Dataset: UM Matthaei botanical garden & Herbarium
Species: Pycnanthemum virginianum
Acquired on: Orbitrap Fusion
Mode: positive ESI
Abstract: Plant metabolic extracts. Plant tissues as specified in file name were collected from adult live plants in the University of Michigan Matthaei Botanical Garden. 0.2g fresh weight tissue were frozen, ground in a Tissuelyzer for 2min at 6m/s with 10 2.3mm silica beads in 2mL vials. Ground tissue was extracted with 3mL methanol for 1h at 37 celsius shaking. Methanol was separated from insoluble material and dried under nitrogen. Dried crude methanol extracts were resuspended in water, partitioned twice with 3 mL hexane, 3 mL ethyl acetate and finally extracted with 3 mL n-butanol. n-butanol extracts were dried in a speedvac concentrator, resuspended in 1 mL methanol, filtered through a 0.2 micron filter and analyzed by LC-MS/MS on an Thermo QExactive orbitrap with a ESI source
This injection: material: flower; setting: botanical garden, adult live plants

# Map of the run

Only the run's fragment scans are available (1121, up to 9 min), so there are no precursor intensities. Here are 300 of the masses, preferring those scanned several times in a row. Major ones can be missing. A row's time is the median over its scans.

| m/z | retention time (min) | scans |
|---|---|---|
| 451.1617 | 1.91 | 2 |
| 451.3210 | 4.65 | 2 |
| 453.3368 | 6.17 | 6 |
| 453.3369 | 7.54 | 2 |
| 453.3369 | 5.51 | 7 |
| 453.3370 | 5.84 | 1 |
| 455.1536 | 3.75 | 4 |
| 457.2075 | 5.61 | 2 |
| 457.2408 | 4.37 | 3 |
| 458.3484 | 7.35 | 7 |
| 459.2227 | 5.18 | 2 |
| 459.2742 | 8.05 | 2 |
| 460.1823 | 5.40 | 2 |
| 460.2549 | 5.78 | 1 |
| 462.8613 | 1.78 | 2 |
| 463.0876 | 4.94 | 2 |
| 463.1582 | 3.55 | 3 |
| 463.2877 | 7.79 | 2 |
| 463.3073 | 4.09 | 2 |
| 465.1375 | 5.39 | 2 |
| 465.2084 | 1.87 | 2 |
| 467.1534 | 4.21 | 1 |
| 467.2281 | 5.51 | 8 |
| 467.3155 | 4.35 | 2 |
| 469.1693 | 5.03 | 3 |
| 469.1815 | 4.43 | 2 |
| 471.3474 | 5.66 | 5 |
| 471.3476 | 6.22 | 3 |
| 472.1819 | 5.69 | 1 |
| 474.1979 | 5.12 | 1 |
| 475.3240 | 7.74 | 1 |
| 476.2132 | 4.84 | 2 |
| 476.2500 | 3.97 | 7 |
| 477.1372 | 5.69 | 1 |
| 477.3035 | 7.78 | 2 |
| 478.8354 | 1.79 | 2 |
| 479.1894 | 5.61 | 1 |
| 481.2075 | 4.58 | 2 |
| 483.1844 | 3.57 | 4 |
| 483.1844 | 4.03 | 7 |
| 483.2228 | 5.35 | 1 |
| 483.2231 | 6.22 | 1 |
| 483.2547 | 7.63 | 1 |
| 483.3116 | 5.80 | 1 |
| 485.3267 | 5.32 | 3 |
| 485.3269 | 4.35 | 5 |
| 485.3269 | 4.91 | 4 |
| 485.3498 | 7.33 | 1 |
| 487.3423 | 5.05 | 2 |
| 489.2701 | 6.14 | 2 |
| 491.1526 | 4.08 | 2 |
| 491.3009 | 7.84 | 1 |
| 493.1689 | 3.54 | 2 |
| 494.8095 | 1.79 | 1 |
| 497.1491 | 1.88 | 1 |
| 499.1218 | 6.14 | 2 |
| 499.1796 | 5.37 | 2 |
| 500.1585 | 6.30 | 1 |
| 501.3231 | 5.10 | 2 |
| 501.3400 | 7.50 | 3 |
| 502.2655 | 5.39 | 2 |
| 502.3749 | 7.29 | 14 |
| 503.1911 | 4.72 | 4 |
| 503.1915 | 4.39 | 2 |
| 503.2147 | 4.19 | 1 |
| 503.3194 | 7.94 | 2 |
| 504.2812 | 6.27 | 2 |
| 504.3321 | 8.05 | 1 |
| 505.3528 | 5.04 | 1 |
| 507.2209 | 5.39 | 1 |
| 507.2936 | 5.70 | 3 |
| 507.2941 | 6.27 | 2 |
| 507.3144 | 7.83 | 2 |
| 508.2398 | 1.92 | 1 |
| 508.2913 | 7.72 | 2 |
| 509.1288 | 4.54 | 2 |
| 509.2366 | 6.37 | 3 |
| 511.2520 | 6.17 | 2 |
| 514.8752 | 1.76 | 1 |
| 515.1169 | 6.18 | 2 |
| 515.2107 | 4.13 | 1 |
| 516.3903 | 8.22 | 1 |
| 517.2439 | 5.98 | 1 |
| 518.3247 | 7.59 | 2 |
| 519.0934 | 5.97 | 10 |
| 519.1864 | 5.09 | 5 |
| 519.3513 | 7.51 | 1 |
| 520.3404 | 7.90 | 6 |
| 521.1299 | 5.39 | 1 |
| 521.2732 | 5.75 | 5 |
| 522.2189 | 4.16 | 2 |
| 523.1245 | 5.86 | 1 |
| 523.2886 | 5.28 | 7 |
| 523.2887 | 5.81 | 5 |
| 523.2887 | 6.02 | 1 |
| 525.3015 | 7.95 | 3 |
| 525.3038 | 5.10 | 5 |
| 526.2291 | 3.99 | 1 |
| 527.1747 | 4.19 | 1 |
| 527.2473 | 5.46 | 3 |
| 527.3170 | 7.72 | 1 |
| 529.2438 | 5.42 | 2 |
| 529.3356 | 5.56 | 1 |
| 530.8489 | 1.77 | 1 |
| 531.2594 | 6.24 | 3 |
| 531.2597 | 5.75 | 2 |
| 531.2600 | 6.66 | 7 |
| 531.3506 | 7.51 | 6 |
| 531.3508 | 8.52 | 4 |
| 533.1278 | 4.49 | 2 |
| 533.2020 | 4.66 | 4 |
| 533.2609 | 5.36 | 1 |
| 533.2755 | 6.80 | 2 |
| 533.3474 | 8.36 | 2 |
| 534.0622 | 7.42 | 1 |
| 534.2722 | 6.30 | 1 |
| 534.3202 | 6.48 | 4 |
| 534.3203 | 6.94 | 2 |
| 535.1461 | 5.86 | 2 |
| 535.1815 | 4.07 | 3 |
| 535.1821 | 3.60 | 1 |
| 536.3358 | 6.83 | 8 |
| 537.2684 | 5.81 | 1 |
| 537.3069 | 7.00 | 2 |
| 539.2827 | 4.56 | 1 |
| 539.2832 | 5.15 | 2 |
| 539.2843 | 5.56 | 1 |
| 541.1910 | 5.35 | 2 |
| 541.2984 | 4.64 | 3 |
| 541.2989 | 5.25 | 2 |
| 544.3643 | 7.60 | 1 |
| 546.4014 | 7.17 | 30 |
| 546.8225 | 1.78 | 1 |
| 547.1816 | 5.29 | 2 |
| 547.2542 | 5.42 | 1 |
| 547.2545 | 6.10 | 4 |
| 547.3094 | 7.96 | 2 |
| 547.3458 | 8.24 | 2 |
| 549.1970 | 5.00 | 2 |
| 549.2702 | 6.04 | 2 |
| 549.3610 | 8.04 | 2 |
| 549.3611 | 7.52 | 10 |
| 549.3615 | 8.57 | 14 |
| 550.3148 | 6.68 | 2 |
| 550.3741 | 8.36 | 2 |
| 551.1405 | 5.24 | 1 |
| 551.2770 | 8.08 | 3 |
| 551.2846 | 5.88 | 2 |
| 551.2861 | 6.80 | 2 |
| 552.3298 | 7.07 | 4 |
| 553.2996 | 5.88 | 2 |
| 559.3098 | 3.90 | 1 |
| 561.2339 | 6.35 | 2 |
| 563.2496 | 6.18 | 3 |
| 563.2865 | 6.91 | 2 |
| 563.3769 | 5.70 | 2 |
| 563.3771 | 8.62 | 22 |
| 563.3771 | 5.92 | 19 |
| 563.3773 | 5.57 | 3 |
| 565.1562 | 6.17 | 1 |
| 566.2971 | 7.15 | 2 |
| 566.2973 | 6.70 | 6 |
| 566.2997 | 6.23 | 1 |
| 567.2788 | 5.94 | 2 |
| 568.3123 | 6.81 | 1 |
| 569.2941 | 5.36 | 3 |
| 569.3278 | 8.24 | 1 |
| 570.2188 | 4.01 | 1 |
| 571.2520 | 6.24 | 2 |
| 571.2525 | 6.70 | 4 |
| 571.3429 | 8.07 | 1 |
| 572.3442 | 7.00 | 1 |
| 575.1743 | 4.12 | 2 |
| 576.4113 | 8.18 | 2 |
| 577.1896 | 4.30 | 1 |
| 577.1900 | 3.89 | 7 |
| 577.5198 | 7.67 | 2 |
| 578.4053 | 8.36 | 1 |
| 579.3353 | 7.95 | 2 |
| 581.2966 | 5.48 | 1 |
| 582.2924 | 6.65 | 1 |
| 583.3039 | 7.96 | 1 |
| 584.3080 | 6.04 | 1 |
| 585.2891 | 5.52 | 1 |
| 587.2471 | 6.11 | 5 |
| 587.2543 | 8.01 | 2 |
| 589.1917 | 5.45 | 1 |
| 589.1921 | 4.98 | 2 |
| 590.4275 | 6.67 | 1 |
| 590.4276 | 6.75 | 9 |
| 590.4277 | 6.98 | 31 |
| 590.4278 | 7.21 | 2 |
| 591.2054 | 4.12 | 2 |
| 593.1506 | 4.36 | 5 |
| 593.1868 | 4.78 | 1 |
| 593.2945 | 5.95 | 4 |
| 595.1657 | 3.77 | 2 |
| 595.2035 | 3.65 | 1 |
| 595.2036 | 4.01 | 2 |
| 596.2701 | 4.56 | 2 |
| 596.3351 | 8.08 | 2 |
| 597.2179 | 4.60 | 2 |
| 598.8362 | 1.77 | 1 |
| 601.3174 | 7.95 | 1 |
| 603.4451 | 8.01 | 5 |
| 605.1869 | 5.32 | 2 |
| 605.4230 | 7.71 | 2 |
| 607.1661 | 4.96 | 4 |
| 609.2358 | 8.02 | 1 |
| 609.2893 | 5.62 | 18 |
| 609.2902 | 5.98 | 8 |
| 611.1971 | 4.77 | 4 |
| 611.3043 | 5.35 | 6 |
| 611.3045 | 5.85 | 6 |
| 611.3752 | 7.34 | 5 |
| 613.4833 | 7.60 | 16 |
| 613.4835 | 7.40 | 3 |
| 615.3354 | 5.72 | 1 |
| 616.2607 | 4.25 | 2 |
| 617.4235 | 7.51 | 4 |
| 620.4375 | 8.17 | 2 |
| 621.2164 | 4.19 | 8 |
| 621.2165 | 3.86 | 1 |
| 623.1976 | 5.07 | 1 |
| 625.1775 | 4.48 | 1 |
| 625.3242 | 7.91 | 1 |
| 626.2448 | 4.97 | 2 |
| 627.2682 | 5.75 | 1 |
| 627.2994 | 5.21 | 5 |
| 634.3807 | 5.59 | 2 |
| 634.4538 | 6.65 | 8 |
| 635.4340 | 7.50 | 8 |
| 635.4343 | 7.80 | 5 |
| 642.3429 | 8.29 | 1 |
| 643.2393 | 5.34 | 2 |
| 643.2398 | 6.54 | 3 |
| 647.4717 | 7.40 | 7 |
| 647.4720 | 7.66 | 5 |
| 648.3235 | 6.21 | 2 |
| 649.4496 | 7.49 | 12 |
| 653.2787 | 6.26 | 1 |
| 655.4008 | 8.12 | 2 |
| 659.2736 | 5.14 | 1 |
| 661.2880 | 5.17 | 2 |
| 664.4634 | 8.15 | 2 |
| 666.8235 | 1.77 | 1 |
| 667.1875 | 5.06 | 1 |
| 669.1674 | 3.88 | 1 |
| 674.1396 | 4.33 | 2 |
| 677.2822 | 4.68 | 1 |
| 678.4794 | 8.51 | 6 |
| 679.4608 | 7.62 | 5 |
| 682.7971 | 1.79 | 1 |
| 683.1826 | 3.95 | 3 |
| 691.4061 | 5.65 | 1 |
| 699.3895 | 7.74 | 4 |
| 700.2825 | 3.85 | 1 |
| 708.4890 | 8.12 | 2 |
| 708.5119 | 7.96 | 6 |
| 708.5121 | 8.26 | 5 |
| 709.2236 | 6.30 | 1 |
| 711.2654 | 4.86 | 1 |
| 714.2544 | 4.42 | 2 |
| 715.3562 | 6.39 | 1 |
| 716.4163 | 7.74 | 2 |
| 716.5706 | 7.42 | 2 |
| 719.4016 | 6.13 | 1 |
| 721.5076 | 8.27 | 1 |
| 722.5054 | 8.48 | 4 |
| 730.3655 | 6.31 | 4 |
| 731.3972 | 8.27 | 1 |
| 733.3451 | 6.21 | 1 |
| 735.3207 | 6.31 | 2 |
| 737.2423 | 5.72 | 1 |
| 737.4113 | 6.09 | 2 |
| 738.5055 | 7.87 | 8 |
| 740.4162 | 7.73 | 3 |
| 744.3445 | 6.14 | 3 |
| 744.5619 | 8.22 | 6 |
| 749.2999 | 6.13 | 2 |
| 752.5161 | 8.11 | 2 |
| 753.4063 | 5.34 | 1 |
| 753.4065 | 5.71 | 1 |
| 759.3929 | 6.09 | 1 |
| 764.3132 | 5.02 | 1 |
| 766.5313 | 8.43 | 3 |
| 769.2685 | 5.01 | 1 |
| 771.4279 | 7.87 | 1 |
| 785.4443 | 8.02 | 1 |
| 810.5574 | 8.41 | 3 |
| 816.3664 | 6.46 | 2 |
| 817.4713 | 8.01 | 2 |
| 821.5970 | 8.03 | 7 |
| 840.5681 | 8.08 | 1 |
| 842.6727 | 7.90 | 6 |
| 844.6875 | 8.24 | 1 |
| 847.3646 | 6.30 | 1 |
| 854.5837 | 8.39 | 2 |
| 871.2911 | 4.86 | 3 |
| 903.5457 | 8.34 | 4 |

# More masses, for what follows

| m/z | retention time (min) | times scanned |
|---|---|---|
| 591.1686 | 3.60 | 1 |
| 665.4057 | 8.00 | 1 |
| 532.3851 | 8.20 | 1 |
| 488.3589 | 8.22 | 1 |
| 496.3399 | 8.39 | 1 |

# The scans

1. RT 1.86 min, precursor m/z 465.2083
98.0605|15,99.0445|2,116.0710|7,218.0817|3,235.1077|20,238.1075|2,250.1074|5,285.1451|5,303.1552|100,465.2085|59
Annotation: Tentatively COC1=C(NC(CCC(N)=O)COC2OC(CO)C(O)C(O)C2O)CC(O)(CO)CC1=O or a related isomer (C19H32N2O11, [M+H]+).
Structure candidates for C19H32N2O11 [M+H]+, most likely first: 0.38 COC1=C(NC(CCC(N)=O)COC2OC(CO)C(O)C(O)C2O)CC(O)(CO)CC1=O | 0.18 COC1=C(NC(CCC(N)=O)COC2C(CO)OC(O)C(O)C2O)CC(O)(CO)CC1=O | 0.03 COC1=C(NC(CO)CCC(N)=O)CC(CO)(OC2C(CO)OC(O)C(O)C2O)CC1=O | 0.41 not listed
Assigned peaks: 465.2085 C19H33N2O11+ precursor | 303.1552 C13H23N2O6+ loss of C6H10O5 | 285.1451 C13H21N2O5+ loss of C6H12O6 | 250.1074 C13H16NO4+ | 235.1077 C12H15N2O3+ | 116.0710 C5H10NO2+ | 98.0605 C5H8NO+

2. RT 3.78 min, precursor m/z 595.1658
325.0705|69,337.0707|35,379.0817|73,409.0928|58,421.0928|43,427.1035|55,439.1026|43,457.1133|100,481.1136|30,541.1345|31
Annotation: Level 2: Vicenin 2 | C27H30O15 | [M+H]+ | O=c1cc(-c2ccc(O)cc2)oc2c(C3OC(CO)C(O)C(O)C3O)c(O)c(C3OC(CO)C(O)C(O)C3O)c(O)c12. Class: Phenylpropanoids and polyketides > Flavonoids.
Assigned peaks: 541.1345 C27H25O12+ loss of 3 H2O | 481.1136 C25H21O10+ | 457.1133 C23H21O10+ loss of C4H10O5 | 427.1035 C22H19O9+ loss of C5H12O6 | 337.0707 C19H13O6+ | 325.0705 C18H13O6+

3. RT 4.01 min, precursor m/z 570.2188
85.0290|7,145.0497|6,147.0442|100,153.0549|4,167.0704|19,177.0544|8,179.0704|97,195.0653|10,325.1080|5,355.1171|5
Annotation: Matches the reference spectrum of Prinsepiol-4-O-Beta-D-Glucopyranoside. Formula C26H32O13, ion [M+NH4]+, structure COc1cc(C2OCC3(O)C(c4ccc(OC5OC(CO)C(O)C(O)C5O)c(OC)c4)OCC23O)ccc1O. Isomers are not excluded.
Assigned peaks: 195.0653 C10H11O4+ | 179.0704 C10H11O3+ | 177.0544 C10H9O3+ | 167.0704 C9H11O3+ | 153.0549 C8H9O3+ | 147.0442 C9H7O2+ | 145.0497 C6H9O4+ | 85.0290 C4H5O2+

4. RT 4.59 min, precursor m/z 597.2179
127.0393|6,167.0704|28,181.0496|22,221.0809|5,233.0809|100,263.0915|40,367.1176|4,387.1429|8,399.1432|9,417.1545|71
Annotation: Tentatively COc1cc(C(=O)C2COC(c3cc(OC)c(OC4OC(CO)C(O)C(O)C4O)c(OC)c3)C2CO)cc(OC)c1O or a related isomer (C28H36O14, [M+H]+). Class: Lignan glycosides.
Assigned peaks: 417.1545 C22H25O8+ loss of C6H12O6 | 399.1432 C22H23O7+ loss of C6H14O7 | 263.0915 C14H15O5+ | 233.0809 C13H13O4+ | 221.0809 C12H13O4+ | 181.0496 C9H9O4+ | 167.0704 C9H11O3+ | 127.0393 C6H7O3+

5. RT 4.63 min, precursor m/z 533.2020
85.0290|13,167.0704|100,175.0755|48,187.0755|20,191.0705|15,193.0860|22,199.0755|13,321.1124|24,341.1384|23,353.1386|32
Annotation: Tentatively COc1cc(C2Oc3c(OC)cc(C=CCO)cc3C2COC2OC(CO)C(O)C(O)C2O)cc(OC)c1O or a related isomer (C27H34O12, [M+H-H2O]+). Class: 2-arylbenzofuran flavonoids.
Assigned peaks: 353.1386 C21H21O5+ loss of C6H12O6 | 341.1384 C20H21O5+ loss of C7H12O6 | 321.1124 C20H17O4+ | 199.0755 C13H11O2+ | 193.0860 C11H13O3+ | 191.0705 C11H11O3+ | 187.0755 C12H11O2+ | 175.0755 C11H11O2+ | 167.0704 C9H11O3+ | 85.0290 C4H5O2+

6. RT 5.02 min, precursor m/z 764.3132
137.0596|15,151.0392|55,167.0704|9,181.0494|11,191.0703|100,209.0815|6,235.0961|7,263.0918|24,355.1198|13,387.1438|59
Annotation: Tentatively COc1cc(C2OC(c3cc(OC)c(OC(CO)C(O)c4ccc(OC5OC(CO)C(O)C(O)C5O)c(OC)c4)c(OC)c3)C3COCC23)ccc1O or a related isomer (C37H46O16, [M+NH4]+).
Assigned peaks: 387.1438 C21H23O7+ | 355.1198 C23H17NO3+• | 263.0918 C14H15O5+ | 235.0961 C13H15O4+ | 209.0815 C11H13O4+ | 191.0703 C11H11O3+ | 181.0494 C9H9O4+ | 167.0704 C9H11O3+ | 151.0392 C8H7O3+ | 137.0596 C8H9O2+

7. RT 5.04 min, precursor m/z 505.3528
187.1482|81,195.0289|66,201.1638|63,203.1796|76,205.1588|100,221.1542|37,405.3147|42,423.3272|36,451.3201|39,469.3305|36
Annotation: Tentatively Arjungenin, CC1(C)CCC2(C(=O)O)CCC3(C)C(=CCC4C5(C)CC(O)C(O)C(C)(CO)C5CCC43C)C2C1O or a related isomer (C30H48O6, [M+H]+).
Assigned peaks: 469.3305 C30H45O4+ loss of 2 H2O | 451.3201 C30H43O3+ loss of 3 H2O | 423.3272 C29H43O2+ | 405.3147 C29H41O+ | 221.1542 C14H21O2+ | 205.1588 C14H21O+ | 203.1796 C15H23+ | 201.1638 C15H21+ | 195.0289 C9H7O5+ | 187.1482 C14H19+

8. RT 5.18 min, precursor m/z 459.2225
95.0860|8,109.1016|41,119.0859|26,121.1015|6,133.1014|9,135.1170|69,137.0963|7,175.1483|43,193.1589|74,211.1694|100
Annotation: Tentatively CC1=CC(=O)CC(C)(C)C1CCC(C)OC1OC(COC(=O)CC(=O)O)C(O)C(O)C1O or a related isomer (C22H34O10, [M+H]+). Class: Fatty Acyls.
Assigned peaks: 211.1694 C13H23O2+ | 193.1589 C13H21O+ | 175.1483 C13H19+ | 137.0963 C9H13O+ | 135.1170 C10H15+ | 133.1014 C10H13+ | 121.1015 C9H13+ | 119.0859 C9H11+ | 109.1016 C8H13+ | 95.0860 C7H11+

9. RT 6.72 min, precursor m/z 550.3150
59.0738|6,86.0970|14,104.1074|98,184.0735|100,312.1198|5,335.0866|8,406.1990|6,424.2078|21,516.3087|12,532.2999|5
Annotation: Tentatively the lipid LPC 18:3;O2 (C26H48NO9P, [M+H]+).
Assigned peaks: 406.1990 C18H33NO7P+ loss of C8H16O2 | 184.0735 C5H15NO4P+ | 104.1074 C5H14NO+ | 86.0970 C5H12N+

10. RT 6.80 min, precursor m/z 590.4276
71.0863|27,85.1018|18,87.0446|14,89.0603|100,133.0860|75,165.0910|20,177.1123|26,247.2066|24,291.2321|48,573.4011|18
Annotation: Tentatively CCCCCCCCCc1ccc(OCCOCCOCCOCCOCCOCCOCCOCCO)cc1 or a related isomer (C31H56O9, [M+NH4]+). Class: Phenol ethers.
Structure candidates for C31H56O9 [M+NH4]+, most likely first: 0.42 CCCCCCCCCc1ccc(OCCOCCOCCOCCOCCOCCOCCOCCO)cc1 | 0.07 CCCCCCC(C)(C)c1ccc(OCCOCCOCCOCCOCCOCCOCCOCCO)cc1 | 0.03 CCC(C)CCC(CC)c1ccc(OCCOCCOCCOCCOCCOCCOCCOCCO)cc1 | 0.48 not listed
Assigned peaks: 573.4011 C31H57O9+ loss of NH3 | 291.2321 C19H31O2+ | 247.2066 C17H27O+ | 165.0910 C10H13O2+ | 87.0446 C4H7O2+ | 85.1018 C6H13+ | 71.0863 C5H11+

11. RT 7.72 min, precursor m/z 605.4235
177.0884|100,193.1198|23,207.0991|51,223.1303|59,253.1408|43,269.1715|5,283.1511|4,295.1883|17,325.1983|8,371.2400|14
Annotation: Tentatively Polidocanol, CCCCCCCCCCCCOCCOCCOCCOCCOCCOCCOCCOCCOCCO or a related isomer (C30H62O10, [M+Na]+). This ion alone may not settle the call.
Assigned peaks: 371.2400 C18H36NaO6+

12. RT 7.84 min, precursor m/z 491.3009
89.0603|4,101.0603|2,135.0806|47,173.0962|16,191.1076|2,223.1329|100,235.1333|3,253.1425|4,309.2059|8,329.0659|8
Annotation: [M+H]+ of C28H42O7, probably CCCCOCCOCC(O)COc1ccc(C(C)(C)c2ccc(OCC(O)COC)cc2)cc1. Class: Benzene and substituted derivatives.
Structure candidates for C28H42O7 [M+H]+, most likely first: 0.76 CCCCOCCOCC(O)COc1ccc(C(C)(C)c2ccc(OCC(O)COC)cc2)cc1 | 0.24 not listed
Assigned peaks: 309.2059 C18H29O4+ (piece *C(C)(C)c1ccc(OCC(O)COCCOCCCC)cc1) | 223.1329 C13H19O3+ (piece *C(C)(C)c1ccc(OCC(O)COC)cc1) | 173.0962 C12H13O+ | 135.0806 C9H11O+

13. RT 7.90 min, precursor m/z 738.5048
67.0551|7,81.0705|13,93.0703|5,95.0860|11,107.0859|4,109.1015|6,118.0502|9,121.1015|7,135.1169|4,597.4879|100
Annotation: Lipid: PE 36:5 (C41H72NO8P, [M+H]+).
Assigned peaks: 597.4879 C39H65O4+ loss of C2H8NO4P | 135.1169 C10H15+ | 121.1015 C9H13+ | 118.0502 C4H8NO3+ | 109.1015 C8H13+ | 107.0859 C8H11+ | 95.0860 C7H11+ | 93.0703 C7H9+ | 81.0705 C6H9+ | 67.0551 C5H7+

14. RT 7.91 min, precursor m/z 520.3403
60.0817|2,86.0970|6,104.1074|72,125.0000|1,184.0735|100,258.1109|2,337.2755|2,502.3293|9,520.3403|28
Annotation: Level 3: LPC 18:2 | C26H50NO7P | [M+H]+. Double-bond position and branching are not determined.
Assigned peaks: 520.3403 C26H51NO7P+ precursor | 502.3293 C26H49NO6P+ loss of H2O | 184.0735 C5H15NO4P+ | 104.1074 C5H14NO+ | 86.0970 C5H12N+

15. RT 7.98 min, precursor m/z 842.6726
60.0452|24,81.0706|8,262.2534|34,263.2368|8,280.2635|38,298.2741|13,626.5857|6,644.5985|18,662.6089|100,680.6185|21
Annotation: Probably HexCer 42:2;O4, C48H91NO10, as [M+H]+.
Assigned peaks: 680.6185 C42H82NO5+ loss of C6H10O5 | 662.6089 C42H80NO4+ loss of C6H12O6 | 644.5985 C42H78NO3+ loss of C6H14O7 | 298.2741 C18H36NO2+ | 280.2635 C18H34NO+ | 263.2368 C18H31O+ | 262.2534 C18H32N+ | 81.0706 C6H9+ | 60.0452 C2H6NO+

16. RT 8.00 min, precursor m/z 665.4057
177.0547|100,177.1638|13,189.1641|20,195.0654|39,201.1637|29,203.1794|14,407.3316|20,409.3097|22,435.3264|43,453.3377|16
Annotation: Tentatively 3-O-trans-Feruloyleuscaphic acid, COc1cc(C=CC(=O)OC2C(O)CC3(C)C(CCC4(C)C3CC=C3C5C(C(=O)O)(CCC(C)C5(C)O)CCC34C)C2(C)C)ccc1O or a related isomer (C40H56O8, [M+H]+). Class: Prenol lipids.
Structure candidates for C40H56O8 [M+H]+, most likely first: 0.14 3-O-trans-Feruloyleuscaphic acid, COc1cc(C=CC(=O)OC2C(O)CC3(C)C(CCC4(C)C3CC=C3C5C(C(=O)O)(CCC(C)C5(C)O)CCC34C)C2(C)C)ccc1O | 0.13 COc1cc(C=CC(=O)OCC2(C)C(O)CCC3(C)C2CCC2(C)C3CC=C3C4C(C(=O)O)(CCC(C)C4(C)O)CCC32C)ccc1O | 0.73 not listed
Assigned peaks: 453.3377 C30H45O3+ | 435.3264 C30H43O2+ | 409.3097 C28H41O2+ | 407.3316 C29H43O+ | 203.1794 C15H23+ | 201.1637 C15H21+ | 195.0654 C10H11O4+ | 189.1641 C14H21+ | 177.1638 C13H21+ | 177.0547 C10H9O3+

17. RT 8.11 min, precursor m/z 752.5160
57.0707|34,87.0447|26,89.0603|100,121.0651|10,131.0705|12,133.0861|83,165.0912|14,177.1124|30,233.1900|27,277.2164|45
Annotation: [M+NH4]+ of C38H70O13, probably CC(C)(C)CC(C)(C)c1ccc(OCCOCCOCCOCCOCCOCCOCCOCCOCCOCCOCCOCCO)cc1. Class: Benzene and substituted derivatives.
Structure candidates for C38H70O13 [M+NH4]+, most likely first: 0.74 CC(C)(C)CC(C)(C)c1ccc(OCCOCCOCCOCCOCCOCCOCCOCCOCCOCCOCCOCCO)cc1 | 0.04 CCCCCCCCc1ccc(OCCOCCOCCOCCOCCOCCOCCOCCOCCOCCOCCOCCO)cc1 | 0.22 not listed
Assigned peaks: 277.2164 C18H29O2+ (piece *CCOCCOc1ccc(C(C)(C)CC(C)(C)C)cc1) | 233.1900 C16H25O+ (piece *CCOc1ccc(C(C)(C)CC(C)(C)C)cc1) | 177.1124 C8H17O4+ (piece *CCOCCOCCOCCO) | 165.0912 C10H13O2+ | 133.0861 C6H13O3+ (piece *CCOCCOCCO) | 131.0705 C6H11O3+ | 121.0651 C8H9O+ | 89.0603 C4H9O2+ (piece *CCOCCO) | 87.0447 C4H7O2+ | 57.0707 C4H9+ (piece *C(C)(C)C)

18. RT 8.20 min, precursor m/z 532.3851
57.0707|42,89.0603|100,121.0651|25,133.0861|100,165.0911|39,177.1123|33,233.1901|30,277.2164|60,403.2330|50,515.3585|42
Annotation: [M+NH4]+ of C28H50O8, probably CC(C)(C)CC(C)(C)c1ccc(OCCOCCOCCOCCOCCOCCOCCO)cc1. Class: Benzene and substituted derivatives.
Structure candidates for C28H50O8 [M+NH4]+, most likely first: 0.79 CC(C)(C)CC(C)(C)c1ccc(OCCOCCOCCOCCOCCOCCOCCO)cc1 | 0.21 not listed
Assigned peaks: 515.3585 C28H51O8+ loss of NH3 | 403.2330 C20H35O8+ (piece *c1ccc(OCCOCCOCCOCCOCCOCCOCCO)cc1) | 277.2164 C18H29O2+ (piece *CCOCCOc1ccc(C(C)(C)CC(C)(C)C)cc1) | 233.1901 C16H25O+ (piece *CCOc1ccc(C(C)(C)CC(C)(C)C)cc1) | 165.0911 C10H13O2+ | 121.0651 C8H9O+ | 57.0707 C4H9+ (piece *C(C)(C)C)

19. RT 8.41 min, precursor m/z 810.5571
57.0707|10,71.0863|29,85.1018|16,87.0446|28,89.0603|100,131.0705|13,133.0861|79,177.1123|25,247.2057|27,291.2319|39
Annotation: Tentatively CCCCCCCCCc1ccc(OCCOCCOCCOCCOCCOCCOCCOCCOCCOCCOCCOCCOCCO)cc1 or a related isomer (C41H76O14, [M+NH4]+).
Structure candidates for C41H76O14 [M+NH4]+, most likely first: 0.23 CCCCCCCCCc1ccc(OCCOCCOCCOCCOCCOCCOCCOCCOCCOCCOCCOCCOCCO)cc1 | 0.05 CCCCCCC(C)(C)c1ccc(OCCOCCOCCOCCOCCOCCOCCOCCOCCOCCOCCOCCOCCO)cc1 | 0.05 CCC(C)CCC(CC)c1ccc(OCCOCCOCCOCCOCCOCCOCCOCCOCCOCCOCCOCCOCCO)cc1 | 0.03 CCCCCC(C)(CC)c1ccc(OCCOCCOCCOCCOCCOCCOCCOCCOCCOCCOCCOCCOCCO)cc1 | 0.64 not listed
Assigned peaks: 291.2319 C19H31O2+ | 247.2057 C17H27O+ | 177.1123 C8H17O4+ | 133.0861 C6H13O3+ | 131.0705 C6H11O3+ | 89.0603 C4H9O2+ | 87.0446 C4H7O2+ | 85.1018 C6H13+ | 71.0863 C5H11+ | 57.0707 C4H9+

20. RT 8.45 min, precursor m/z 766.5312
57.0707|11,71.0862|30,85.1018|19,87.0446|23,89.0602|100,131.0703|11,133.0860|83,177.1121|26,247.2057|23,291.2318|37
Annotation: Tentatively CCCCCCCCCc1ccc(OCCOCCOCCOCCOCCOCCOCCOCCOCCOCCOCCOCCO)cc1 or a related isomer (C39H72O13, [M+NH4]+).
Structure candidates for C39H72O13 [M+NH4]+, most likely first: 0.33 CCCCCCCCCc1ccc(OCCOCCOCCOCCOCCOCCOCCOCCOCCOCCOCCOCCO)cc1 | 0.04 CCCCCCC(C)(C)c1ccc(OCCOCCOCCOCCOCCOCCOCCOCCOCCOCCOCCOCCO)cc1 | 0.63 not listed
Assigned peaks: 291.2318 C19H31O2+ | 247.2057 C17H27O+ | 177.1121 C8H17O4+ | 133.0860 C6H13O3+ | 131.0703 C6H11O3+ | 89.0602 C4H9O2+ | 87.0446 C4H7O2+ | 85.1018 C6H13+ | 71.0862 C5H11+ | 57.0707 C4H9+

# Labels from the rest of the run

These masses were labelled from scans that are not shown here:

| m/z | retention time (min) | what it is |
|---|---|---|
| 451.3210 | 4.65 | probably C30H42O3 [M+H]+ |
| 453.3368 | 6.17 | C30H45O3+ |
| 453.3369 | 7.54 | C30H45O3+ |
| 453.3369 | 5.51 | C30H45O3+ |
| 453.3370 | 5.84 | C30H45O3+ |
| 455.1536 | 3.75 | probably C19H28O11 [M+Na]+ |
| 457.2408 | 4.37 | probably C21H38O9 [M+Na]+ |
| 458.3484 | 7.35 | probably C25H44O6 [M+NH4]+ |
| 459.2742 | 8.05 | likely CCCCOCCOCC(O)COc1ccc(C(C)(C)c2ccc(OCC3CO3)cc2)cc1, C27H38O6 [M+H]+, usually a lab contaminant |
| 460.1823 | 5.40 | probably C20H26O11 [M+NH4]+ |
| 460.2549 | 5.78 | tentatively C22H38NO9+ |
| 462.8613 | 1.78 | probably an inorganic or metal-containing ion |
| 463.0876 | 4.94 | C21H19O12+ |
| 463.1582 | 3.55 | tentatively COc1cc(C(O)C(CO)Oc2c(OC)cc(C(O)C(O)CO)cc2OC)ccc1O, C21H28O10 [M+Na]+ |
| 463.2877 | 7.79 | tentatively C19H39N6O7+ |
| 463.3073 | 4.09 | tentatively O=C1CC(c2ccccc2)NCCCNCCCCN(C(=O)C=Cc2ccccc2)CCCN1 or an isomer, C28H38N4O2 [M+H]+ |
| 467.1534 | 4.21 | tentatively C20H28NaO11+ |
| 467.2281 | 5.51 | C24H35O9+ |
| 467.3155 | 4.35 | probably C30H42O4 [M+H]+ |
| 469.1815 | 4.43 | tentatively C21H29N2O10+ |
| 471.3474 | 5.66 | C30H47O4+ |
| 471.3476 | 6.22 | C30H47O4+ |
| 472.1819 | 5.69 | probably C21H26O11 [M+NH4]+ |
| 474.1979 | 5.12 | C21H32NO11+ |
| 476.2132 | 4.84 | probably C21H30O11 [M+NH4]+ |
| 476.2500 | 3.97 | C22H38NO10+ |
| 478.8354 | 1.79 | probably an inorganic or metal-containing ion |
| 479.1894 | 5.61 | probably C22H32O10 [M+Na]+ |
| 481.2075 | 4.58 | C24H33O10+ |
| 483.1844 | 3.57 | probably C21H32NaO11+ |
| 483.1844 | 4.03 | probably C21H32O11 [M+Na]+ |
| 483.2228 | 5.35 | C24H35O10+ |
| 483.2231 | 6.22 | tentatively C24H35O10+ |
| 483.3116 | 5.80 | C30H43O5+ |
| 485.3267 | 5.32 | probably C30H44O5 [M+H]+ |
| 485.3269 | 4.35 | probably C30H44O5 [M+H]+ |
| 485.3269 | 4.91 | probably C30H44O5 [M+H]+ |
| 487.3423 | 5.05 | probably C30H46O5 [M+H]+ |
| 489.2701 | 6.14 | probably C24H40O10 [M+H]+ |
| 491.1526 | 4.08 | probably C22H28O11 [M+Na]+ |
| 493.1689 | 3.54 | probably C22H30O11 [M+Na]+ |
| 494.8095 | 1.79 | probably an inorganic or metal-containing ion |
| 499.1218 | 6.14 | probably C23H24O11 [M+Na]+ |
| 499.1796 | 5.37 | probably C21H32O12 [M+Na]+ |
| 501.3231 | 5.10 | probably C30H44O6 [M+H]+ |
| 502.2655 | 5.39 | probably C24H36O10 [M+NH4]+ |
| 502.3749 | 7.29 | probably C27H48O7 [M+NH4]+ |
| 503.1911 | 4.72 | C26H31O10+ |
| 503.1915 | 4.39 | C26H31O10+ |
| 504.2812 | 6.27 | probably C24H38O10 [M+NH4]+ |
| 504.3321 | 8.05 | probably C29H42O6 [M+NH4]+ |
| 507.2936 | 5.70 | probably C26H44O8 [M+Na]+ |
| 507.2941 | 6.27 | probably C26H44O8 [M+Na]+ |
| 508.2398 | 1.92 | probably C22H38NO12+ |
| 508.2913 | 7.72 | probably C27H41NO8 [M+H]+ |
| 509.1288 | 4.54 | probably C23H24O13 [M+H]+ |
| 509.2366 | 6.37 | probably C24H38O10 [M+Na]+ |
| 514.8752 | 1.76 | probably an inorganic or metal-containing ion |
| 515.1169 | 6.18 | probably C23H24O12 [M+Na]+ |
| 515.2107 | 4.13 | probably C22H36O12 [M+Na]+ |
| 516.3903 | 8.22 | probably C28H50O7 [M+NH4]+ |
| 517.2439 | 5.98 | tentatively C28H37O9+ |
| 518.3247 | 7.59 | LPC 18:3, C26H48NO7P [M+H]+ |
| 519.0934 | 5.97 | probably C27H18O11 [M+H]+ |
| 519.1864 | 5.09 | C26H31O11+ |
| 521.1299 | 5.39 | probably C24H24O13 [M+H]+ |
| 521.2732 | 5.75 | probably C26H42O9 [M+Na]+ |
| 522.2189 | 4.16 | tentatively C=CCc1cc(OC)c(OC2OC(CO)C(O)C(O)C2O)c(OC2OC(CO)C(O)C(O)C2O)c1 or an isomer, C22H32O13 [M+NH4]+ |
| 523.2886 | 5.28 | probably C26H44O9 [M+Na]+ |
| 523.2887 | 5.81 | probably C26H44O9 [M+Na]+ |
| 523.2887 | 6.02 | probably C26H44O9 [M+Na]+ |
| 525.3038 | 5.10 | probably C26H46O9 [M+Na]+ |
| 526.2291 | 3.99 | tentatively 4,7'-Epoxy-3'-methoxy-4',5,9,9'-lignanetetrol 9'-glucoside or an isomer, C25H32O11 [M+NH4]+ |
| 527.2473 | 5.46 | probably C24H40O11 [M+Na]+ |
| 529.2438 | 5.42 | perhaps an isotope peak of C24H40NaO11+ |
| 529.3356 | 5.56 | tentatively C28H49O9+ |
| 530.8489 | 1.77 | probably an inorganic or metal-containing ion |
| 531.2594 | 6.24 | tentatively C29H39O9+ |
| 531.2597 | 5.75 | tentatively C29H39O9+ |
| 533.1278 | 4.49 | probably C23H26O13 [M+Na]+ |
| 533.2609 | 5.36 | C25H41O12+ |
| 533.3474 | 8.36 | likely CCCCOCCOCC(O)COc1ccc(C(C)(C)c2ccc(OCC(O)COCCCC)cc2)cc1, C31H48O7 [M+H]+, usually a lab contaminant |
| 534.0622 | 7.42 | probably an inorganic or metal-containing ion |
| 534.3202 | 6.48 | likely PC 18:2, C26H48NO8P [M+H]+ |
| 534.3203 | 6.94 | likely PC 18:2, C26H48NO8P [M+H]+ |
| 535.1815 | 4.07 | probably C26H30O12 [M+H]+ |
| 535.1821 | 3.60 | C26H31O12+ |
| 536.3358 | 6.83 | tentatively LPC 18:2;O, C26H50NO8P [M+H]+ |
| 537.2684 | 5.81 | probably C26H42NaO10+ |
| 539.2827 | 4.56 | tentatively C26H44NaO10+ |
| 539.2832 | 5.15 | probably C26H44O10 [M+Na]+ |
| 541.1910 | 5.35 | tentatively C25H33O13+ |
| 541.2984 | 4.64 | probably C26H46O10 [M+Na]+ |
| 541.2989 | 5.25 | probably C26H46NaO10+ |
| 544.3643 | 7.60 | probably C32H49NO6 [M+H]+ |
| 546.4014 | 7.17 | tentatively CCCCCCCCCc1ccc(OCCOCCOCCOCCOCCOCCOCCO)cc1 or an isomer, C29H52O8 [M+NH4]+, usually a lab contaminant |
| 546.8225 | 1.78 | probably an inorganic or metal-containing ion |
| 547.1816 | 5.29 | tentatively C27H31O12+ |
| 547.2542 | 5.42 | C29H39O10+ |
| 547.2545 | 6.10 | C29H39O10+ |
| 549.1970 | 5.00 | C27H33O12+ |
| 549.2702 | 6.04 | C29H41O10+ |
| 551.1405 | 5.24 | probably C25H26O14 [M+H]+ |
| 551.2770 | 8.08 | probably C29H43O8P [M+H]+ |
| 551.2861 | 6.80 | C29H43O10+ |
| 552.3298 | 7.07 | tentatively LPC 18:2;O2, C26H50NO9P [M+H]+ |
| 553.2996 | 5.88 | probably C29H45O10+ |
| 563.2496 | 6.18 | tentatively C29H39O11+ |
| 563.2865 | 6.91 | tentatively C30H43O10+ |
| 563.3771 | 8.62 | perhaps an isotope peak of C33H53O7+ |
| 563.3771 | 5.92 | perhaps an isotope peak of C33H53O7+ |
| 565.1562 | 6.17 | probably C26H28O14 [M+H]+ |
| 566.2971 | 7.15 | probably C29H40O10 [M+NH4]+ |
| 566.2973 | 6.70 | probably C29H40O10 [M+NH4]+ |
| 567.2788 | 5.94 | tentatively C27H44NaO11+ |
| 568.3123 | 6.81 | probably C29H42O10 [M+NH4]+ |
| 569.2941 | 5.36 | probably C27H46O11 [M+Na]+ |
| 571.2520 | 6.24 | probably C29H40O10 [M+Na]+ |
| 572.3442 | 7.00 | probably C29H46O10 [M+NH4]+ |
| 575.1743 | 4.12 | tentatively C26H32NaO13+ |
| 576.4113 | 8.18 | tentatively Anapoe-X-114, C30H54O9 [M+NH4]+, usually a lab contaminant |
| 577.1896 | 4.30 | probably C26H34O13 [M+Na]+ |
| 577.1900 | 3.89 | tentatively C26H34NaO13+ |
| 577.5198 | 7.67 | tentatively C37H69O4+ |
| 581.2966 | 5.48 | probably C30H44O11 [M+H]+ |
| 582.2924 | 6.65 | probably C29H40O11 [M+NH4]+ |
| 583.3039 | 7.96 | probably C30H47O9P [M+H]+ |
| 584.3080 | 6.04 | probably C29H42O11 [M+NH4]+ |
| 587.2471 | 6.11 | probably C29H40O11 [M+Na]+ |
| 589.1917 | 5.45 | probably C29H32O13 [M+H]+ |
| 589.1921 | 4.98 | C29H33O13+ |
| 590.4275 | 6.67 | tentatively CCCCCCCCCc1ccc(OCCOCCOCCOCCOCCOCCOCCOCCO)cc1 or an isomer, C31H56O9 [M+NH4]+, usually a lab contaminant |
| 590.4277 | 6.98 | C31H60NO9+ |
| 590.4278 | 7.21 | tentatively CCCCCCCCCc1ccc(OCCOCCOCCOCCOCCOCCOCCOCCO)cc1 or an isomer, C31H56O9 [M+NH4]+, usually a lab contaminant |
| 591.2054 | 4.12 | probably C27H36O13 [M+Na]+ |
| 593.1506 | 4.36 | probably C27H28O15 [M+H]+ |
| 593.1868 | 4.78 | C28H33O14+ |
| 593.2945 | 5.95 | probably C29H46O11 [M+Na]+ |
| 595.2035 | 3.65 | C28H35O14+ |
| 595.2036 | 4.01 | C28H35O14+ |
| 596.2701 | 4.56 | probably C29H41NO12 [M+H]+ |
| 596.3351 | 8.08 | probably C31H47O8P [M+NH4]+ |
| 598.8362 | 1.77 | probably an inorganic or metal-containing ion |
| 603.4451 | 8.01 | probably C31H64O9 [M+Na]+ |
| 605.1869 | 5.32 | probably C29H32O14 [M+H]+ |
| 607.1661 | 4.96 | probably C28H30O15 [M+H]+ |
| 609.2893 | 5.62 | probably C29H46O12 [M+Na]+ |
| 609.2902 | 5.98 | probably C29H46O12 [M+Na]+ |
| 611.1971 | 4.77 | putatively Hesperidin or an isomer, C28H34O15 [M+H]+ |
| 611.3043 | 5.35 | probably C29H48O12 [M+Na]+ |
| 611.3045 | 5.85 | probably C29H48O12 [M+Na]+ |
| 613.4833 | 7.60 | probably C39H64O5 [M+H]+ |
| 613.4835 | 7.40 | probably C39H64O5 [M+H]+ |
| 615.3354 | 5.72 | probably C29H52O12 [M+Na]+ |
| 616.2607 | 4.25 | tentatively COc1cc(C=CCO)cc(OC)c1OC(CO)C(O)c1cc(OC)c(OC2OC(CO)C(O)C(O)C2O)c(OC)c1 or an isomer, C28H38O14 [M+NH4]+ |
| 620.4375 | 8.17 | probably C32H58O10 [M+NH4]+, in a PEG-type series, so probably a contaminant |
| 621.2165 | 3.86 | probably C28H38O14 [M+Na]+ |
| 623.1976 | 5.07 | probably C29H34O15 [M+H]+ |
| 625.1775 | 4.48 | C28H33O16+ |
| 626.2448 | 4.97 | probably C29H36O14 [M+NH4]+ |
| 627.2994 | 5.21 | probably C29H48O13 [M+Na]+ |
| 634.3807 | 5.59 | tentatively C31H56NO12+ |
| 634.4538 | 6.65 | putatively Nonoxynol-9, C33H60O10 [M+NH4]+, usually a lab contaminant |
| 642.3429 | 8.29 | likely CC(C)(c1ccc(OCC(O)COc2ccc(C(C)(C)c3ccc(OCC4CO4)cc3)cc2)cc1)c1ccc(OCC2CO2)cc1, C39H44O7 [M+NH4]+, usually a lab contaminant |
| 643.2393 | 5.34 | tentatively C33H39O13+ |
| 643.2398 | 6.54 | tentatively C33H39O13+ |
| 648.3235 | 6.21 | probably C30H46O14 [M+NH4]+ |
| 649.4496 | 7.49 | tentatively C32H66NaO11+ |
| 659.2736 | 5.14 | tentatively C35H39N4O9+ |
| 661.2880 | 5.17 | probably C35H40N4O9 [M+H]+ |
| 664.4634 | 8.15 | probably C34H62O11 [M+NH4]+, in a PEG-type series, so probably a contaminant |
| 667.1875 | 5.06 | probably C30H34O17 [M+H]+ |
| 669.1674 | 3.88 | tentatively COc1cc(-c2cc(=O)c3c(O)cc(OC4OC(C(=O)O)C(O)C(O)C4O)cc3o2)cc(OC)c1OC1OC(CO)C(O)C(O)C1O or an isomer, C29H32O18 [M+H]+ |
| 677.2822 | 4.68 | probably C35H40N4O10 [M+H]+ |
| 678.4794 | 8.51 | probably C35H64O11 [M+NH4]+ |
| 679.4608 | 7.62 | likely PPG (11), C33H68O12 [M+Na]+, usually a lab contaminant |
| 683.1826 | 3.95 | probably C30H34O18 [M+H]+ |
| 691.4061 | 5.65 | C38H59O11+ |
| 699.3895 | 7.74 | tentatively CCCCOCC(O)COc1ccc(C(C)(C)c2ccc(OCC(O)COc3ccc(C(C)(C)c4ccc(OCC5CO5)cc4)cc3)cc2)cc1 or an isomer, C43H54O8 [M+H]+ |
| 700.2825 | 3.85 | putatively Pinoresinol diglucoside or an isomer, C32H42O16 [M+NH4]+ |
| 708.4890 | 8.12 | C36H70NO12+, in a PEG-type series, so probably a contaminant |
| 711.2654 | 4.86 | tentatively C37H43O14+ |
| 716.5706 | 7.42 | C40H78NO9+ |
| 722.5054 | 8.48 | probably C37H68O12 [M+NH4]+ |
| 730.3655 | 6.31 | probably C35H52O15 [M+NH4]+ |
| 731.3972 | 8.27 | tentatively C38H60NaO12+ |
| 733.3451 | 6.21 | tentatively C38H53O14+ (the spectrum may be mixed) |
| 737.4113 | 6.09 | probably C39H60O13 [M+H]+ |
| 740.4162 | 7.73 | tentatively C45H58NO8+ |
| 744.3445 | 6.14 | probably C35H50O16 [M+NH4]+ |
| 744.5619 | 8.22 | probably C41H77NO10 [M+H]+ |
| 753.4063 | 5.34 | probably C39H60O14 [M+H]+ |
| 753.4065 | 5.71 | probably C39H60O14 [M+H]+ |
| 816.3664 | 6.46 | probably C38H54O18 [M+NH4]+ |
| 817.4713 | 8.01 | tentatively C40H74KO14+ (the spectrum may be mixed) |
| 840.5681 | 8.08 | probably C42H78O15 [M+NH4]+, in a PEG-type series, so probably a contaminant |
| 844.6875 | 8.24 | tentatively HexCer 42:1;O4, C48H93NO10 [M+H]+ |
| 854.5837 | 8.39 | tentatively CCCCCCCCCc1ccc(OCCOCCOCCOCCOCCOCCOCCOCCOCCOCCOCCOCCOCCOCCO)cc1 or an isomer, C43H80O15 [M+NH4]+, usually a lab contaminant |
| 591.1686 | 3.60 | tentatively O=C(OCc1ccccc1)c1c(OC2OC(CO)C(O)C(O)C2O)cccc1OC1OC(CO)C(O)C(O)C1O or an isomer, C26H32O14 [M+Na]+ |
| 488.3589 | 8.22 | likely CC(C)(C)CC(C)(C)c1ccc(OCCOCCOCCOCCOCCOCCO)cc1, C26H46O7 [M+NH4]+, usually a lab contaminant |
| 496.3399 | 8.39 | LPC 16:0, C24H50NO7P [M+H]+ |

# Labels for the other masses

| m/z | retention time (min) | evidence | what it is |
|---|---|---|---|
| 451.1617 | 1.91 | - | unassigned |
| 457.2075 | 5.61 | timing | probably [M+H]+ of the molecule that gives 479.1894 (C22H32O10) |
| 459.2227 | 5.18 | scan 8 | tentatively CC1=CC(=O)CC(C)(C)C1CCC(C)OC1OC(COC(=O)CC(=O)O)C(O)C(O)C1O or an isomer, C22H34O10 [M+H]+ |
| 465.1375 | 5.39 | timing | probably [M+Na]+ of the molecule that gives 460.1823 (C20H26O11) |
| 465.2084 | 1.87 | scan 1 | tentatively COC1=C(NC(CCC(N)=O)COC2OC(CO)C(O)C(O)C2O)CC(O)(CO)CC1=O or an isomer, C19H32N2O11 [M+H]+ |
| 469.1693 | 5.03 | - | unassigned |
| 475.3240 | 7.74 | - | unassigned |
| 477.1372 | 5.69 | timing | probably [M+Na]+ of the molecule that gives 472.1819 (C21H26O11) |
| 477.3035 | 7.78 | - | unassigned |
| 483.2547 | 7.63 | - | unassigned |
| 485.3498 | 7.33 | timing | probably [M+H]+ of the molecule that gives 502.3749 (C27H48O7) |
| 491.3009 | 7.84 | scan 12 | likely CCCCOCCOCC(O)COc1ccc(C(C)(C)c2ccc(OCC(O)COC)cc2)cc1, C28H42O7 [M+H]+ |
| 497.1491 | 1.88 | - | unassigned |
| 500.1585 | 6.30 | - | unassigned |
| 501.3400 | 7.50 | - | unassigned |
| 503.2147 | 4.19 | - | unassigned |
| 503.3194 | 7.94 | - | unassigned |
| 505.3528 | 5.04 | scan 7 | tentatively Arjungenin or an isomer, C30H48O6 [M+H]+ |
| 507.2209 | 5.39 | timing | probably [M+Na]+ of the molecule that gives 502.2655 (C24H36O10) |
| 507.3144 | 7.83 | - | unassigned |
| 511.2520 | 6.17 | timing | probably [M+Na]+ of the molecule that gives 489.2701 (C24H40O10) |
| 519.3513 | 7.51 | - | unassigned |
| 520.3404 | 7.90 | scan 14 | LPC 18:2, C26H50NO7P [M+H]+ |
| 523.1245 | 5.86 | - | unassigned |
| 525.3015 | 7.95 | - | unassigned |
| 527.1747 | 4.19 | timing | probably [M+Na]+ of the molecule that gives 522.2189 (C22H32O13) |
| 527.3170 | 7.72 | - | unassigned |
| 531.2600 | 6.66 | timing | probably [M+H-H2O]+ of the molecule that gives 566.2973 (C29H40O10) |
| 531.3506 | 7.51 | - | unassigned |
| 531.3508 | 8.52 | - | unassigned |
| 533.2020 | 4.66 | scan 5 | tentatively COc1cc(C2Oc3c(OC)cc(C=CCO)cc3C2COC2OC(CO)C(O)C(O)C2O)cc(OC)c1O or an isomer, C27H34O12 [M+H-H2O]+ |
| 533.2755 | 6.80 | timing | probably [M+H-H2O]+ of the molecule that gives 568.3123 (C29H42O10) |
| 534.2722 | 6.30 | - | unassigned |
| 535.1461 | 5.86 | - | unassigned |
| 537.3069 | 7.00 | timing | probably [M+H-H2O]+ of the molecule that gives 572.3442 (C29H46O10) |
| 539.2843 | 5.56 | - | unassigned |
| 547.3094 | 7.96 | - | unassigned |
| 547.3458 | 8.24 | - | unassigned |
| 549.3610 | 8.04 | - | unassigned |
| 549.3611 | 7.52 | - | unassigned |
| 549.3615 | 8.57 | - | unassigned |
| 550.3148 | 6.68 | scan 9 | tentatively LPC 18:3;O2, C26H48NO9P [M+H]+ |
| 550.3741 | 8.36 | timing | probably [M+NH4]+ of the molecule that gives 533.3474 (C31H48O7), usually a lab contaminant |
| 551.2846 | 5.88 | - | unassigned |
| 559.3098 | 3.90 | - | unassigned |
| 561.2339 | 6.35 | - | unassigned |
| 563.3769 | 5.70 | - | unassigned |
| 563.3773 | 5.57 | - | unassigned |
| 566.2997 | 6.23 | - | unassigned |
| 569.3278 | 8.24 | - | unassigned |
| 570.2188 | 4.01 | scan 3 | putatively Prinsepiol-4-O-Beta-D-Glucopyranoside or an isomer, C26H32O13 [M+NH4]+ |
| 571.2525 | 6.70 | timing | probably [M+Na]+ of the molecule that gives 566.2973 (C29H40O10) |
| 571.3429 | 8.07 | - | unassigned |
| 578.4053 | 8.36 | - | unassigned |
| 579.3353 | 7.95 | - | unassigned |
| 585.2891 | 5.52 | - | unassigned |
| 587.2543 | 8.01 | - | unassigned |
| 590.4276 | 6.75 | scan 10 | tentatively CCCCCCCCCc1ccc(OCCOCCOCCOCCOCCOCCOCCOCCO)cc1 or an isomer, C31H56O9 [M+NH4]+, usually a lab contaminant |
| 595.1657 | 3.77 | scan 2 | putatively Vicenin 2, C27H30O15 [M+H]+ |
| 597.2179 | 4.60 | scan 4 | tentatively COc1cc(C(=O)C2COC(c3cc(OC)c(OC4OC(CO)C(O)C(O)C4O)c(OC)c3)C2CO)cc(OC)c1O or an isomer, C28H36O14 [M+H]+ |
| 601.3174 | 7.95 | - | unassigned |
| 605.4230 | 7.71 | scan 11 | tentatively Polidocanol or an isomer, C30H62O10 [M+Na]+, usually a lab contaminant |
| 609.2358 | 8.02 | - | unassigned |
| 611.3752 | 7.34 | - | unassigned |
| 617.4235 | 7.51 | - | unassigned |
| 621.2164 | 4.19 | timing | probably [M+Na]+ of the molecule that gives 616.2607 (C28H38O14) |
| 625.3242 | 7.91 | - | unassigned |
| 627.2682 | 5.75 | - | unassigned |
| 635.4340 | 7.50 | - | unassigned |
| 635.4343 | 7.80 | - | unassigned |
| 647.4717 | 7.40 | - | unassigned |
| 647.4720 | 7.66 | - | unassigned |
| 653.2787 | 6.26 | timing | probably [M+Na]+ of the molecule that gives 648.3235 (C30H46O14) |
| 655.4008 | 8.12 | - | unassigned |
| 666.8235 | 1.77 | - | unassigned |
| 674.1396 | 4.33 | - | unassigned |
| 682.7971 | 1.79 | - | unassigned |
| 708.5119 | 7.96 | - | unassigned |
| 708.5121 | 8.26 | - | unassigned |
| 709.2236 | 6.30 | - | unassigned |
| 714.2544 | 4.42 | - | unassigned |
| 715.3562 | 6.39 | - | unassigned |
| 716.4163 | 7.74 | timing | probably [M+NH4]+ of the molecule that gives 699.3895 (C43H54O8) |
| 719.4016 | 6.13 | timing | probably [M+H-H2O]+ of the molecule that gives 737.4113 (C39H60O13) |
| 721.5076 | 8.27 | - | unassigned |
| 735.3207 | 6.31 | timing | probably [M+Na]+ of the molecule that gives 730.3655 (C35H52O15) |
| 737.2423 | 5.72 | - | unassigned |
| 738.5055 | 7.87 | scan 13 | PE 36:5, C41H72NO8P [M+H]+ |
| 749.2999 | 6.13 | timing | probably [M+Na]+ of the molecule that gives 744.3445 (C35H50O16) |
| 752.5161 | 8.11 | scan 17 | likely CC(C)(C)CC(C)(C)c1ccc(OCCOCCOCCOCCOCCOCCOCCOCCOCCOCCOCCOCCO)cc1, C38H70O13 [M+NH4]+, usually a lab contaminant |
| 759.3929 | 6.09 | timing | probably [M+Na]+ of the molecule that gives 737.4113 (C39H60O13) |
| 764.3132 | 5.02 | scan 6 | tentatively COc1cc(C2OC(c3cc(OC)c(OC(CO)C(O)c4ccc(OC5OC(CO)C(O)C(O)C5O)c(OC)c4)c(OC)c3)C3COCC23)ccc1O or an isomer, C37H46O16 [M+NH4]+ |
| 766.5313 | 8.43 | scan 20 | tentatively CCCCCCCCCc1ccc(OCCOCCOCCOCCOCCOCCOCCOCCOCCOCCOCCOCCO)cc1 or an isomer, C39H72O13 [M+NH4]+, usually a lab contaminant |
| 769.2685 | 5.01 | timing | probably [M+Na]+ of the molecule that gives 764.3132 (C37H46O16) |
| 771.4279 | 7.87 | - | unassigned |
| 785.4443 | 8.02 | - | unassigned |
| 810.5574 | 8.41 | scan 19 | tentatively CCCCCCCCCc1ccc(OCCOCCOCCOCCOCCOCCOCCOCCOCCOCCOCCOCCOCCO)cc1 or an isomer, C41H76O14 [M+NH4]+, usually a lab contaminant |
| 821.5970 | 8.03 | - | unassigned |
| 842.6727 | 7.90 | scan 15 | likely HexCer 42:2;O4, C48H91NO10 [M+H]+ |
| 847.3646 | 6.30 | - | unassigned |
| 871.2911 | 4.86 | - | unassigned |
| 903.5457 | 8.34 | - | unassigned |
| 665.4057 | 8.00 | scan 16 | tentatively 3-O-trans-Feruloyleuscaphic acid or an isomer, C40H56O8 [M+H]+ |
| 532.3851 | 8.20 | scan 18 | likely CC(C)(C)CC(C)(C)c1ccc(OCCOCCOCCOCCOCCOCCOCCO)cc1, C28H50O8 [M+NH4]+, usually a lab contaminant |

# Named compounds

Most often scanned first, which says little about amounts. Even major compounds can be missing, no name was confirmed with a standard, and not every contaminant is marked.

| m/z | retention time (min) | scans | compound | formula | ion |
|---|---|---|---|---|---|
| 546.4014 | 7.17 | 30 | tentatively CCCCCCCCCc1ccc(OCCOCCOCCOCCOCCOCCOCCO)cc1 or an isomer, usually a lab contaminant | C29H52O8 | [M+NH4]+ |
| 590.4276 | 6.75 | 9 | tentatively CCCCCCCCCc1ccc(OCCOCCOCCOCCOCCOCCOCCOCCO)cc1 or an isomer, usually a lab contaminant | C31H56O9 | [M+NH4]+ |
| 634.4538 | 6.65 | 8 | putatively Nonoxynol-9, usually a lab contaminant | C33H60O10 | [M+NH4]+ |
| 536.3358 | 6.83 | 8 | tentatively LPC 18:2;O | C26H50NO8P | [M+H]+ |
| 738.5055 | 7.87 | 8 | PE 36:5 | C41H72NO8P | [M+H]+ |
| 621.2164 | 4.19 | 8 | tentatively COc1cc(C=CCO)cc(OC)c1OC(CO)C(O)c1cc(OC)c(OC2OC(CO)C(O)C(O)C2O)c(OC)c1 or an isomer | C28H38O14 | probably [M+Na]+ |
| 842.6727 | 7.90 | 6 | likely HexCer 42:2;O4 | C48H91NO10 | [M+H]+ |
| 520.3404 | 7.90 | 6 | LPC 18:2 | C26H50NO7P | [M+H]+ |
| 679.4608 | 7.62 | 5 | likely PPG (11), usually a lab contaminant | C33H68O12 | [M+Na]+ |
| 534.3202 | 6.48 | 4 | likely PC 18:2 | C26H48NO8P | [M+H]+ |
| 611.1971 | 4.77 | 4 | putatively Hesperidin or an isomer | C28H34O15 | [M+H]+ |
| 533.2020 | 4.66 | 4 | tentatively COc1cc(C2Oc3c(OC)cc(C=CCO)cc3C2COC2OC(CO)C(O)C(O)C2O)cc(OC)c1O or an isomer | C27H34O12 | [M+H-H2O]+ |
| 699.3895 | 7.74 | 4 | tentatively CCCCOCC(O)COc1ccc(C(C)(C)c2ccc(OCC(O)COc3ccc(C(C)(C)c4ccc(OCC5CO5)cc4)cc3)cc2)cc1 or an isomer | C43H54O8 | [M+H]+ |
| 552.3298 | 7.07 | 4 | tentatively LPC 18:2;O2 | C26H50NO9P | [M+H]+ |
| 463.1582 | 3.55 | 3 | tentatively COc1cc(C(O)C(CO)Oc2c(OC)cc(C(O)C(O)CO)cc2OC)ccc1O | C21H28O10 | [M+Na]+ |
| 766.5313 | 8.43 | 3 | tentatively CCCCCCCCCc1ccc(OCCOCCOCCOCCOCCOCCOCCOCCOCCOCCOCCOCCO)cc1 or an isomer, usually a lab contaminant | C39H72O13 | [M+NH4]+ |
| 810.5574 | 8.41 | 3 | tentatively CCCCCCCCCc1ccc(OCCOCCOCCOCCOCCOCCOCCOCCOCCOCCOCCOCCOCCO)cc1 or an isomer, usually a lab contaminant | C41H76O14 | [M+NH4]+ |
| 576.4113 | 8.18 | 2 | tentatively Anapoe-X-114, usually a lab contaminant | C30H54O9 | [M+NH4]+ |
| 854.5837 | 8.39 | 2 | tentatively CCCCCCCCCc1ccc(OCCOCCOCCOCCOCCOCCOCCOCCOCCOCCOCCOCCOCCOCCO)cc1 or an isomer, usually a lab contaminant | C43H80O15 | [M+NH4]+ |
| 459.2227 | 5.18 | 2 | tentatively CC1=CC(=O)CC(C)(C)C1CCC(C)OC1OC(COC(=O)CC(=O)O)C(O)C(O)C1O or an isomer | C22H34O10 | [M+H]+ |
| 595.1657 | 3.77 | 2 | putatively Vicenin 2 | C27H30O15 | [M+H]+ |
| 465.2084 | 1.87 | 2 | tentatively COC1=C(NC(CCC(N)=O)COC2OC(CO)C(O)C(O)C2O)CC(O)(CO)CC1=O or an isomer | C19H32N2O11 | [M+H]+ |
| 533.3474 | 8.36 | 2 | likely CCCCOCCOCC(O)COc1ccc(C(C)(C)c2ccc(OCC(O)COCCCC)cc2)cc1, usually a lab contaminant | C31H48O7 | [M+H]+ |
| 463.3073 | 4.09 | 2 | tentatively O=C1CC(c2ccccc2)NCCCNCCCCN(C(=O)C=Cc2ccccc2)CCCN1 or an isomer | C28H38N4O2 | [M+H]+ |
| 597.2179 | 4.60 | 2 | tentatively COc1cc(C(=O)C2COC(c3cc(OC)c(OC4OC(CO)C(O)C(O)C4O)c(OC)c3)C2CO)cc(OC)c1O or an isomer | C28H36O14 | [M+H]+ |
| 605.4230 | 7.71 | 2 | tentatively Polidocanol or an isomer, usually a lab contaminant | C30H62O10 | [M+Na]+ |
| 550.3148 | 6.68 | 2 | tentatively LPC 18:3;O2 | C26H48NO9P | [M+H]+ |
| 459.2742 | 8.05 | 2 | likely CCCCOCCOCC(O)COc1ccc(C(C)(C)c2ccc(OCC3CO3)cc2)cc1, usually a lab contaminant | C27H38O6 | [M+H]+ |
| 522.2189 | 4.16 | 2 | tentatively C=CCc1cc(OC)c(OC2OC(CO)C(O)C(O)C2O)c(OC2OC(CO)C(O)C(O)C2O)c1 or an isomer | C22H32O13 | [M+NH4]+ |
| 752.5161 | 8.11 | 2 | likely CC(C)(C)CC(C)(C)c1ccc(OCCOCCOCCOCCOCCOCCOCCOCCOCCOCCOCCOCCO)cc1, usually a lab contaminant | C38H70O13 | [M+NH4]+ |
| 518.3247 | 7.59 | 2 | LPC 18:3 | C26H48NO7P | [M+H]+ |
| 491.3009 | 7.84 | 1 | likely CCCCOCCOCC(O)COc1ccc(C(C)(C)c2ccc(OCC(O)COC)cc2)cc1 | C28H42O7 | [M+H]+ |
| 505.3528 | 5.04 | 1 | tentatively Arjungenin or an isomer | C30H48O6 | [M+H]+ |
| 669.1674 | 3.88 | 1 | tentatively COc1cc(-c2cc(=O)c3c(O)cc(OC4OC(C(=O)O)C(O)C(O)C4O)cc3o2)cc(OC)c1OC1OC(CO)C(O)C(O)C1O or an isomer | C29H32O18 | [M+H]+ |
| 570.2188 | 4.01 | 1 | putatively Prinsepiol-4-O-Beta-D-Glucopyranoside or an isomer | C26H32O13 | [M+NH4]+ |
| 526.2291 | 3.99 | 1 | tentatively 4,7'-Epoxy-3'-methoxy-4',5,9,9'-lignanetetrol 9'-glucoside or an isomer | C25H32O11 | [M+NH4]+ |
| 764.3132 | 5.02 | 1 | tentatively COc1cc(C2OC(c3cc(OC)c(OC(CO)C(O)c4ccc(OC5OC(CO)C(O)C(O)C5O)c(OC)c4)c(OC)c3)C3COCC23)ccc1O or an isomer | C37H46O16 | [M+NH4]+ |
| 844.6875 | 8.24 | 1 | tentatively HexCer 42:1;O4 | C48H93NO10 | [M+H]+ |
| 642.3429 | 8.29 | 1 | likely CC(C)(c1ccc(OCC(O)COc2ccc(C(C)(C)c3ccc(OCC4CO4)cc3)cc2)cc1)c1ccc(OCC2CO2)cc1, usually a lab contaminant | C39H44O7 | [M+NH4]+ |
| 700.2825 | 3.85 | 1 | putatively Pinoresinol diglucoside or an isomer | C32H42O16 | [M+NH4]+ |
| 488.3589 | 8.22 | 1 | likely CC(C)(C)CC(C)(C)c1ccc(OCCOCCOCCOCCOCCOCCO)cc1, usually a lab contaminant | C26H46O7 | [M+NH4]+ |
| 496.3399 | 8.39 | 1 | LPC 16:0 | C24H50NO7P | [M+H]+ |
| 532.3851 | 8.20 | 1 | likely CC(C)(C)CC(C)(C)c1ccc(OCCOCCOCCOCCOCCOCCOCCO)cc1, usually a lab contaminant | C28H50O8 | [M+NH4]+ |
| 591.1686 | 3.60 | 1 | tentatively O=C(OCc1ccccc1)c1c(OC2OC(CO)C(O)C(O)C2O)cccc1OC1OC(CO)C(O)C(O)C1O or an isomer | C26H32O14 | [M+Na]+ |
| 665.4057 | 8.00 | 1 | tentatively 3-O-trans-Feruloyleuscaphic acid or an isomer | C40H56O8 | [M+H]+ |